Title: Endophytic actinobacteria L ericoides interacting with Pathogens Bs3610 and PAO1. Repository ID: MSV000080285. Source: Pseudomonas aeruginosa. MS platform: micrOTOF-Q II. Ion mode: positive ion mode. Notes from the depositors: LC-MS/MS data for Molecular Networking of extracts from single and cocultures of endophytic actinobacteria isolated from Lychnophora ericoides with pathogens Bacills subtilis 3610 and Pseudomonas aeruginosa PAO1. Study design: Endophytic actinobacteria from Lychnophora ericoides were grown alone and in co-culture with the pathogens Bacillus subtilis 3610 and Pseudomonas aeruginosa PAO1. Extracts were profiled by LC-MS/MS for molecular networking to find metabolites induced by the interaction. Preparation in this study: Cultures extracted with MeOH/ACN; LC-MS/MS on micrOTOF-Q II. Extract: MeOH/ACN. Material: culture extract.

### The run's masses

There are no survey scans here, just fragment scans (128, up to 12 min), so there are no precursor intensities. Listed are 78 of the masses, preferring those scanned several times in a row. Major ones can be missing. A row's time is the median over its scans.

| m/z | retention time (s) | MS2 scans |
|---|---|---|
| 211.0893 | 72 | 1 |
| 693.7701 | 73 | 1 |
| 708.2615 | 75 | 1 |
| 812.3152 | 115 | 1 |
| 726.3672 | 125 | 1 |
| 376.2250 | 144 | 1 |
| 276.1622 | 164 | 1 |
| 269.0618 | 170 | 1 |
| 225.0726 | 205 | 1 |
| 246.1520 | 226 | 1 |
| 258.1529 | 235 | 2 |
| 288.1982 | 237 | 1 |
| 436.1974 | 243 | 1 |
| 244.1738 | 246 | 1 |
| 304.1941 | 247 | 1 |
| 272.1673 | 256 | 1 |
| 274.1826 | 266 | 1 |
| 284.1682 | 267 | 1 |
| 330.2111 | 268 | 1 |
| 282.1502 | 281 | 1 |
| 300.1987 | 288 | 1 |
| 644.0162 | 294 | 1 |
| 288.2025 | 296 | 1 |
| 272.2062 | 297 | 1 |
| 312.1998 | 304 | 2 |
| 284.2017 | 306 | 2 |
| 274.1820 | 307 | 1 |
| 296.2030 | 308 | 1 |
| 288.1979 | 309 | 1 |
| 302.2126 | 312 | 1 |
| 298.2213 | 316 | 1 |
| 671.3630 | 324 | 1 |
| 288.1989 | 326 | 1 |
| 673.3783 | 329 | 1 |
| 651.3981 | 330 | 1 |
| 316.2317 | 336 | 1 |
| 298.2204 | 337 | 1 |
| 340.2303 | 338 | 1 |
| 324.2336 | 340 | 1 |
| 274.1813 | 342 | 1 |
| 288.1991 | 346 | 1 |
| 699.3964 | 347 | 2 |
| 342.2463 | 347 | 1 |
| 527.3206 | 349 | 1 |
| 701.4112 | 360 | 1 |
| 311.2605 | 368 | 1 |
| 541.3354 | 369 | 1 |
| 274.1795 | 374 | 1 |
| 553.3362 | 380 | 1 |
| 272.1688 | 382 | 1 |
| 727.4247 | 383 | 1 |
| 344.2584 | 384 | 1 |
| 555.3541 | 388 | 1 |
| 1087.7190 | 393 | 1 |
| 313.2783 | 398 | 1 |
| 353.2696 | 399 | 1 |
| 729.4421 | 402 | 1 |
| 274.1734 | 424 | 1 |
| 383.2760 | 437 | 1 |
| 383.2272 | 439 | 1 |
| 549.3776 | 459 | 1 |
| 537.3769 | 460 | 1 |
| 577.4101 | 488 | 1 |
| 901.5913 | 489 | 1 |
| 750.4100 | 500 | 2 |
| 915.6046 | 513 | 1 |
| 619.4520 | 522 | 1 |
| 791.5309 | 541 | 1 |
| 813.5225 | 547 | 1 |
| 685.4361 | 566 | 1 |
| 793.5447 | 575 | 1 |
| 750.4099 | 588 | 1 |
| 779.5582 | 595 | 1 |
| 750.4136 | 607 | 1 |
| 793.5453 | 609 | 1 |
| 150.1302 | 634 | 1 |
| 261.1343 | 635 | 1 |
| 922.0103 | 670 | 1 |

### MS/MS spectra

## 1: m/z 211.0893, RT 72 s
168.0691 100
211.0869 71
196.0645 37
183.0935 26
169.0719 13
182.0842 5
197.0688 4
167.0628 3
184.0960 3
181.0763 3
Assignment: Best structure, with high confidence: Pyocyanin, C[n+]1c2ccccc2nc2c([O-])cccc21 (C13H10N2O, [M+H]+). Confidence 0.90. Likely class: Diazanaphthalenes.
Possible structures for C13H10N2O [M+H]+ (probability): Pyocyanin, C[n+]1c2ccccc2nc2c([O-])cccc21, p=0.90 | none of these, p=0.10
Peak assignments: 211.0869 = C13H11N2O+ precursor | 183.0935 = C12H11N2+

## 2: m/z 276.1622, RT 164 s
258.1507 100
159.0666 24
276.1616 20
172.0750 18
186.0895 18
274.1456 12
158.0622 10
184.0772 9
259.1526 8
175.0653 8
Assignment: C16H22NO3+; most likely C16H21NO3 as [M+H]+. No structure assigned. Confidence 0.91. Likely class: Quinolines and derivatives.
Peak assignments: 276.1616 = C16H22NO3+ precursor | 258.1507 = C16H20NO2+ | 172.0750 = C11H10NO+ | 158.0622 = C10H8NO+

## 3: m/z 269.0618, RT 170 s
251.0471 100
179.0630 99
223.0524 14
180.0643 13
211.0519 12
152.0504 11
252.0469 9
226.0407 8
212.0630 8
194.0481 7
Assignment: Formula only (level 4): C8H10F2N2O6, [M+H]+.
Peak assignments: 251.0471 = C8H9F2N2O5+ | 223.0524 = C7H9F2N2O4+ | 211.0519 = C6H9F2N2O4+ | 194.0481 = C6H9FNO5+ | 179.0630 = C6H9F2N2O2+

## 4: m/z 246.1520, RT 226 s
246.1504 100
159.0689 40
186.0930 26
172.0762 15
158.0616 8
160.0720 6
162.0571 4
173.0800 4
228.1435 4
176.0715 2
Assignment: C15H20NO2+; most likely C15H19NO2 as [M+H]+. No structure assigned. Confidence 0.99. Likely class: Quinolines and derivatives.
Possible structures for C15H19NO2 [M+H]+ (probability): 2-hexyl-1-hydroxyquinolin-4-one, CCCCCCc1cc(=O)c2ccccc2n1O, p=0.47 | none of these, p=0.53
Peak assignments: 246.1504 = C15H20NO2+ precursor | 186.0930 = C12H12NO+ | 176.0715 = C10H10NO2+ | 172.0762 = C11H10NO+ | 162.0571 = C9H8NO2+ | 158.0616 = C10H8NO+

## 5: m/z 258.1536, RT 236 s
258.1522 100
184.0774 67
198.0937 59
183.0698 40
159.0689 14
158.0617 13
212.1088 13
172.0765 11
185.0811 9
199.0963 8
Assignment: C16H20NO2+; most likely C16H19NO2 as [M+H]+. No structure assigned. Confidence 0.94. Likely class: Quinolines and derivatives.
Possible structures for C16H19NO2 [M+H]+ (probability): CCCCCC=Cc1cc(=O)c2ccccc2n1O (in silico), p=0.16 | 3-[(E)-hept-2-enyl]-1-hydroxyquinolin-4-one, CCCCC=CCc1cn(O)c2ccccc2c1=O, p=0.06 | none of these, p=0.78
Peak assignments: 258.1522 = C16H20NO2+ precursor | 212.1088 = C14H14NO+ | 198.0937 = C13H12NO+ | 184.0774 = C12H10NO+ | 172.0765 = C11H10NO+ | 158.0617 = C10H8NO+

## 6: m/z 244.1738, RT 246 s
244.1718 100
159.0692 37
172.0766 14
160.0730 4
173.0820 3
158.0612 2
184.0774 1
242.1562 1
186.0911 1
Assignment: Best structure, with high confidence: HHQ, CCCCCCCc1cc(=O)c2ccccc2[nH]1 (C16H21NO, [M+H]+). Confidence 0.92. Likely class: Quinolines and derivatives.
Possible structures for C16H21NO [M+H]+ (probability): HHQ, CCCCCCCc1cc(=O)c2ccccc2[nH]1, p=0.92 | none of these, p=0.08
Peak assignments: 244.1718 = C16H22NO+ precursor | 172.0766 = C11H10NO+ | 158.0612 = C10H8NO+

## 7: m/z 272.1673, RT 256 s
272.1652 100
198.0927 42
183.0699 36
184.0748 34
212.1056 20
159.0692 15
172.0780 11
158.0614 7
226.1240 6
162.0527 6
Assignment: Formula C17H21NO2 ([M+H]+), rings plus double bonds: 8. No structure assigned.
Peak assignments: 272.1652 = C17H22NO2+ precursor | 226.1240 = C15H16NO+ | 212.1056 = C14H14NO+ | 198.0927 = C13H12NO+ | 184.0748 = C12H10NO+ | 172.0780 = C11H10NO+ | 158.0614 = C10H8NO+

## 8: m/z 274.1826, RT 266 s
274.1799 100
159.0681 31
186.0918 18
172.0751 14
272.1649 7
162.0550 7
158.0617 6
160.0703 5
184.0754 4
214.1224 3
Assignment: C17H24NO2+; most likely C17H23NO2 as [M+H]+. No structure assigned. Confidence 0.96. Likely class: Quinolines and derivatives.
Possible structures for C17H23NO2 [M+H]+ (probability): 2-n-octyl-4-hydroxyquinoline N-oxide, CCCCCCCCc1cc(O)c2ccccc2[n+]1[O-], p=0.48 | 2-heptyl-1-methoxy-4(1H)-quinolinone, CCCCCCCc1cc(=O)c2ccccc2n1OC, p=0.05 | none of these, p=0.47
Peak assignments: 274.1799 = C17H24NO2+ precursor | 214.1224 = C14H16NO+ | 186.0918 = C12H12NO+ | 172.0751 = C11H10NO+ | 162.0550 = C9H8NO2+ | 158.0617 = C10H8NO+

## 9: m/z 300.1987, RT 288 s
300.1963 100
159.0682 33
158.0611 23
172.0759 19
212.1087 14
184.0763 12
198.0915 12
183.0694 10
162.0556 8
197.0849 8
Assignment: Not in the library, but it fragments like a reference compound (CCCCCC=CCc1c(C)c(O)c2ccccc2[n+]1[O-]) offset by +14.0157 = +CH2. So [M+H]+ of C19H25NO2. Likely change: one more CH2 (methylated form or homolog). The link is tentative.
Peak assignments: 300.1963 = C19H26NO2+ precursor | 212.1087 = C14H14NO+ | 198.0915 = C13H12NO+ | 184.0763 = C12H10NO+ | 172.0759 = C11H10NO+ | 162.0556 = C9H8NO2+ | 158.0611 = C10H8NO+

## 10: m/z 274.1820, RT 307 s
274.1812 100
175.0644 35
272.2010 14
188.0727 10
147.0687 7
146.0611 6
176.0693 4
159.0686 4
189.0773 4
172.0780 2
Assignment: C17H24NO2+; most likely C17H23NO2 as [M+H]+. No structure assigned. Confidence 0.99. Likely class: Quinolines and derivatives.
Possible structures for C17H23NO2 [M+H]+ (probability): 1-hydroxy-2-octylquinolin-4-one, CCCCCCCCc1cc(=O)c2ccccc2n1O, p=0.11 | 3-hydroxy-2-octyl-1H-quinolin-4-one, CCCCCCCCc1nc2ccccc2c(O)c1O (in silico), p=0.11 | 2-heptyl-1-methoxy-4(1H)-quinolinone, CCCCCCCc1cc(=O)c2ccccc2n1OC, p=0.07 | CCCCCCCc1[nH]c2ccccc2c(=O)c1OC (in silico), p=0.03 | none of these, p=0.68
Peak assignments: 274.1812 = C17H24NO2+ precursor | 188.0727 = C11H10NO2+ | 172.0780 = C11H10NO+ | 146.0611 = C9H8NO+

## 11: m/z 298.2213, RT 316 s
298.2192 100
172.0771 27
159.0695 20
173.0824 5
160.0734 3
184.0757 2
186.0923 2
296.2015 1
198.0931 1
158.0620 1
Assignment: Tentatively CCCCCCCCC=CCc1cc(=O)c2ccccc2[nH]1 or a related isomer (C20H27NO, [M+H]+). Confidence 0.53. Likely class: Quinolines and derivatives.
Peak assignments: 298.2192 = C20H28NO+ precursor | 198.0931 = C13H12NO+ | 186.0923 = C12H12NO+ | 184.0757 = C12H10NO+ | 172.0771 = C11H10NO+

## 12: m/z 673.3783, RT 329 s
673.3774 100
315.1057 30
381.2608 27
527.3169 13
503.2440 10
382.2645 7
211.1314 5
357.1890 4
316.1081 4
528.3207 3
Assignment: Tentatively Rha-Rha-C10-C10, CCCCCCCC(CC(=O)O)OC(=O)CC(CCCCCCC)OC1OC(C)C(O)C(O)C1OC1OC(C)C(O)C(O)C1O or a related isomer (C32H58O13, [M+Na]+). Confidence 0.67. Likely class: Fatty Acyls.
Peak assignments: 673.3774 = C32H58NaO13+ precursor | 527.3169 = C26H48NaO9+ | 503.2440 = C22H40NaO11+ | 381.2608 = C20H38NaO5+ | 211.1314 = C10H20NaO3+

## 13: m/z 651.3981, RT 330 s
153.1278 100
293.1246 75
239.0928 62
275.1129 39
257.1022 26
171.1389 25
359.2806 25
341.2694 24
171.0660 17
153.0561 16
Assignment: Elutes with scan 12, and together they fit one molecule, C32H58O13, as [M+Na]+ there and [M+H]+ here. That would make the ion C32H59O13+.
Possible structures for C32H58O13 [M+H]+ (probability): Rha-Rha-C10-C10, CCCCCCCC(CC(=O)O)OC(=O)CC(CCCCCCC)OC1OC(C)C(O)C(O)C1OC1OC(C)C(O)C(O)C1O, p=0.49 | CCCCCCCC(CC(=O)O)OC(=O)CC(CCCCCCC)OC1OC(C)C(O)C(OC2OC(C)C(O)C(O)C2O)C1O, p=0.08 | none of these, p=0.43
Peak assignments: 359.2806 = C20H39O5+ | 341.2694 = C20H37O4+ | 293.1246 = C12H21O8+ | 275.1129 = C12H19O7+ | 257.1022 = C12H17O6+ | 239.0928 = C12H15O5+ | 171.1389 = C10H19O2+ | 171.0660 = C8H11O4+ | 153.1278 = C10H17O+ | 153.0561 = C8H9O3+

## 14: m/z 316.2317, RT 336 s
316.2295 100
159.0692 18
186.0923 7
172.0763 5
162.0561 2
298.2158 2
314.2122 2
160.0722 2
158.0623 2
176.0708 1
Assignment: C20H30NO2+; most likely C20H29NO2 as [M+H]+. No structure assigned. Confidence 0.98. Likely class: Quinolines and derivatives.
Possible structures for C20H29NO2 [M+H]+ (probability): 1-hydroxy-2-undecylquinolin-4-one, CCCCCCCCCCCc1cc(=O)c2ccccc2n1O, p=0.47 | none of these, p=0.53
Peak assignments: 316.2295 = C20H30NO2+ precursor | 298.2158 = C20H28NO+ | 186.0923 = C12H12NO+ | 176.0708 = C10H10NO2+ | 172.0763 = C11H10NO+ | 162.0561 = C9H8NO2+ | 158.0623 = C10H8NO+

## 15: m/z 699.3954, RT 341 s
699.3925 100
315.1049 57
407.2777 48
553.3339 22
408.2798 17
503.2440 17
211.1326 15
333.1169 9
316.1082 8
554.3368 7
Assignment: C34H60NaO13+; most likely C34H60O13 as [M+Na]+. No structure assigned. Confidence 0.99. Likely class: Fatty Acyls.
Possible structures for C34H60O13 [M+Na]+ (probability): CCCCCCCC=CC(CC(=O)O)OC(=O)CC(CCCCCCC)OC1OC(C)C(O)C(O)C1OC1OC(C)C(O)C(O)C1O (in silico), p=0.12 | none of these, p=0.88
Peak assignments: 699.3925 = C34H60NaO13+ precursor | 553.3339 = C28H50NaO9+ | 503.2440 = C22H40NaO11+

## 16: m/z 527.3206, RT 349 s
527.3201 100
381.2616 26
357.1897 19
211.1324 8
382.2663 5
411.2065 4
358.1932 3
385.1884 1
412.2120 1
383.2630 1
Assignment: [M+Na]+ of C26H48O9; probably Rha-C10-C10, CCCCCCCC(CC(=O)O)OC(=O)CC(CCCCCCC)OC1OC(C)C(O)C(O)C1O or a near isomer. Confidence 0.81. Likely class: Fatty Acyls.
Peak assignments: 527.3201 = C26H48NaO9+ precursor | 381.2616 = C20H38NaO5+

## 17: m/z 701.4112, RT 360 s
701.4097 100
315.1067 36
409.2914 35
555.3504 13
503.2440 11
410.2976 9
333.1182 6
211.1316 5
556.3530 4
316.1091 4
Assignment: Tentatively CCCCCCCCCC(CC(=O)O)OC(=O)CC(CCCCCCC)OC1OC(C)C(O)C(O)C1OC1OC(C)C(O)C(O)C1O or a related isomer (C34H62O13, [M+Na]+). Confidence 0.52. Likely class: Fatty Acyls.
Possible structures for C34H62O13 [M+Na]+ (probability): CCCCCCCCCC(CC(=O)O)OC(=O)CC(CCCCCCC)OC1OC(C)C(O)C(O)C1OC1OC(C)C(O)C(O)C1O, p=0.38 | none of these, p=0.62
Peak assignments: 701.4097 = C34H62NaO13+ precursor | 555.3504 = C28H52NaO9+ | 503.2440 = C22H40NaO11+ | 409.2914 = C22H42NaO5+

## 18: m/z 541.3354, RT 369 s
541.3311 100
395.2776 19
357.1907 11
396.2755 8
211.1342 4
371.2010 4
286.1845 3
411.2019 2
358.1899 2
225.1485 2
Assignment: C27H50NaO9+; most likely C27H50O9 as [M+Na]+. No structure assigned. Confidence 0.97. Likely class: Fatty Acyls.
Possible structures for C27H50O9 [M+Na]+ (probability): CCCCCCCCC(CC(=O)OC(CCCCCCC)CC(=O)O)OC1OC(C)C(O)C(O)C1O, p=0.07 | CCCCCCCCC(CC(=O)O)OC(=O)CC(CCCCCCC)OC1OC(C)C(O)C(O)C1O (in silico), p=0.06 | none of these, p=0.87
Peak assignments: 541.3311 = C27H50NaO9+ precursor | 411.2019 = C19H32NaO8+ | 395.2776 = C21H40NaO5+ | 211.1342 = C12H19O3+

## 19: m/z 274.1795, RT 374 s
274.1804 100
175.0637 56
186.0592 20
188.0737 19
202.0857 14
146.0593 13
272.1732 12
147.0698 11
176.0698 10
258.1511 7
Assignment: C17H24NO2+; most likely C17H23NO2 as [M+H]+. No structure assigned. Confidence 0.94. Likely class: Quinolines and derivatives.
Possible structures for C17H23NO2 [M+H]+ (probability): 3-hydroxy-2-octyl-1H-quinolin-4-one, CCCCCCCCc1nc2ccccc2c(O)c1O (in silico), p=0.10 | CCCCCCCc1[nH]c2ccccc2c(=O)c1OC (in silico), p=0.03 | none of these, p=0.87
Peak assignments: 258.1511 = C16H20NO2+ | 202.0857 = C12H12NO2+ | 188.0737 = C11H10NO2+ | 146.0593 = C9H8NO+

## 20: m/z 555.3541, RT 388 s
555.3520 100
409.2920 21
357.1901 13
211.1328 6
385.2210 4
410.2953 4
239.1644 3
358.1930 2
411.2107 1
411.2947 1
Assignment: Tentatively CCCCCCCCCC(CC(=O)O)OC(=O)CC(CCCCCCC)OC1OC(C)C(O)C(O)C1O or a related isomer (C28H52O9, [M+Na]+). Confidence 0.52. Likely class: Fatty Acyls.
Possible structures for C28H52O9 [M+Na]+ (probability): CCCCCCCCCC(CC(=O)O)OC(=O)CC(CCCCCCC)OC1OC(C)C(O)C(O)C1O, p=0.40 | CCCCCCCCCC(CC(=O)OC(CCCCCCC)CC(=O)O)OC1OC(C)C(O)C(O)C1O, p=0.15 | none of these, p=0.45
Peak assignments: 555.3520 = C28H52NaO9+ precursor | 409.2920 = C22H42NaO5+

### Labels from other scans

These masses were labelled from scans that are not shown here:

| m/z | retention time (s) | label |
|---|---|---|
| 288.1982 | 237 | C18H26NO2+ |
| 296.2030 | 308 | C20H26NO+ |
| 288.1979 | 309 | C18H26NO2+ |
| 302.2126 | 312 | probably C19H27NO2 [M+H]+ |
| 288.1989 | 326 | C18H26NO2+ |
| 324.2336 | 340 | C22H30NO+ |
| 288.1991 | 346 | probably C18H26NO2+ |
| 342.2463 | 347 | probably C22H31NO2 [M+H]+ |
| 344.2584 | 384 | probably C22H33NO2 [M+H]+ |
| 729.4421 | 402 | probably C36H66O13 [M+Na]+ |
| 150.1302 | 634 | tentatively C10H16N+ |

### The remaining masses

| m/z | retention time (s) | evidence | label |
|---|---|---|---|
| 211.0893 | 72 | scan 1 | Pyocyanin, C13H10N2O [M+H]+ |
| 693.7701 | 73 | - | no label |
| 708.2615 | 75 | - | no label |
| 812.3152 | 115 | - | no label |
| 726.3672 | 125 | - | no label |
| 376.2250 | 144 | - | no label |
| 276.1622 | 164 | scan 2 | probably C16H21NO3 [M+H]+ |
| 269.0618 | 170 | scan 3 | probably C8H10F2N2O6 [M+H]+ |
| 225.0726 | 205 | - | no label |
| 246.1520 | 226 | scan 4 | probably C15H19NO2 [M+H]+ |
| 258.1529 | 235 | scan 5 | probably C16H19NO2 [M+H]+ |
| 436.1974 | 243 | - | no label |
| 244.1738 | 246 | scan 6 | HHQ, C16H21NO [M+H]+ |
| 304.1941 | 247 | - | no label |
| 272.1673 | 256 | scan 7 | probably C17H21NO2 [M+H]+ |
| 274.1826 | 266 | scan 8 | probably C17H23NO2 [M+H]+ |
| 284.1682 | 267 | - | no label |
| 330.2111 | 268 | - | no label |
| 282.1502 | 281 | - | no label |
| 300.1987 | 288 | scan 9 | probably C19H25NO2 [M+H]+ |
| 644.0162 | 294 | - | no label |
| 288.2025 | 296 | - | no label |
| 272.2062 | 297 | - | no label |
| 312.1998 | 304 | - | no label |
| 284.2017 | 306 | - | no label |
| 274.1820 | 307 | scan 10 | probably C17H23NO2 [M+H]+ |
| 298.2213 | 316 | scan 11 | tentatively CCCCCCCCC=CCc1cc(=O)c2ccccc2[nH]1 or an isomer, C20H27NO [M+H]+ |
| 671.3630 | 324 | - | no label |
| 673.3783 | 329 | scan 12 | tentatively Rha-Rha-C10-C10 or an isomer, C32H58O13 [M+Na]+ |
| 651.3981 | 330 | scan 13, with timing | probably [M+H]+ of the molecule that gives 673.3783 (tentatively Rha-Rha-C10-C10 or an isomer) |
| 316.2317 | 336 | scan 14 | probably C20H29NO2 [M+H]+ |
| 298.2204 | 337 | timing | probably [M+H-H2O]+ of the molecule that gives 316.2317 (C20H29NO2) |
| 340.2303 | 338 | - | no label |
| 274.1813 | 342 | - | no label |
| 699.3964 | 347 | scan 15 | probably C34H60O13 [M+Na]+ |
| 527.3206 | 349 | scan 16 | likely Rha-C10-C10 or an isomer, C26H48O9 [M+Na]+ |
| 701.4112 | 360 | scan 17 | tentatively CCCCCCCCCC(CC(=O)O)OC(=O)CC(CCCCCCC)OC1OC(C)C(O)C(O)C1OC1OC(C)C(O)C(O)C1O or an isomer, C34H62O13 [M+Na]+ |
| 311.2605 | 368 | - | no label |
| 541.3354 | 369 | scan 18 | probably C27H50O9 [M+Na]+ |
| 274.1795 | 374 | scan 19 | probably C17H23NO2 [M+H]+ |
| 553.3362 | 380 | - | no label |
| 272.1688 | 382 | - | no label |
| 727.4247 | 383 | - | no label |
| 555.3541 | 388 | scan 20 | tentatively CCCCCCCCCC(CC(=O)O)OC(=O)CC(CCCCCCC)OC1OC(C)C(O)C(O)C1O or an isomer, C28H52O9 [M+Na]+ |
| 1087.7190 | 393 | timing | probably [2M+Na]+ of the molecule that gives 555.3541 (C28H52O9) |
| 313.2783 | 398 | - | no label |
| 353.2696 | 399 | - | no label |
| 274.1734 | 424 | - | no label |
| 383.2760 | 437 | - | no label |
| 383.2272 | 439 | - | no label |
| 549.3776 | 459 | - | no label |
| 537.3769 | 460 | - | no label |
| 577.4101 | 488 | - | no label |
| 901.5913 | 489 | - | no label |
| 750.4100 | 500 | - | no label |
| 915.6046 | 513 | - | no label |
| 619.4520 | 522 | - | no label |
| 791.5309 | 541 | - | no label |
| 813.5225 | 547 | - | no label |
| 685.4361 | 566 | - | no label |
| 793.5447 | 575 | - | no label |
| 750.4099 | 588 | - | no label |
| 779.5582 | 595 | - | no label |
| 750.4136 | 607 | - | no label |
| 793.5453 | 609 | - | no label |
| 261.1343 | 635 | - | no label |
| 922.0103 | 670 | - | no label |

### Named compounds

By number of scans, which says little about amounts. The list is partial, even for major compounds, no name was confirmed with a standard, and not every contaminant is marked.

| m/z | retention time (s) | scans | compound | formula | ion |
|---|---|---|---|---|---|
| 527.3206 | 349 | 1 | likely Rha-C10-C10 or an isomer | C26H48O9 | [M+Na]+ |
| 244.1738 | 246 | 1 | HHQ | C16H21NO | [M+H]+ |
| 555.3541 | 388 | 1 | tentatively CCCCCCCCCC(CC(=O)O)OC(=O)CC(CCCCCCC)OC1OC(C)C(O)C(O)C1O or an isomer | C28H52O9 | [M+Na]+ |
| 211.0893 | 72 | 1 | Pyocyanin | C13H10N2O | [M+H]+ |
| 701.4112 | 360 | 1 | tentatively CCCCCCCCCC(CC(=O)O)OC(=O)CC(CCCCCCC)OC1OC(C)C(O)C(O)C1OC1OC(C)C(O)C(O)C1O or an isomer | C34H62O13 | [M+Na]+ |
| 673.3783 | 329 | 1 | tentatively Rha-Rha-C10-C10 or an isomer | C32H58O13 | [M+Na]+ |
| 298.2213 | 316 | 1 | tentatively CCCCCCCCC=CCc1cc(=O)c2ccccc2[nH]1 or an isomer | C20H27NO | [M+H]+ |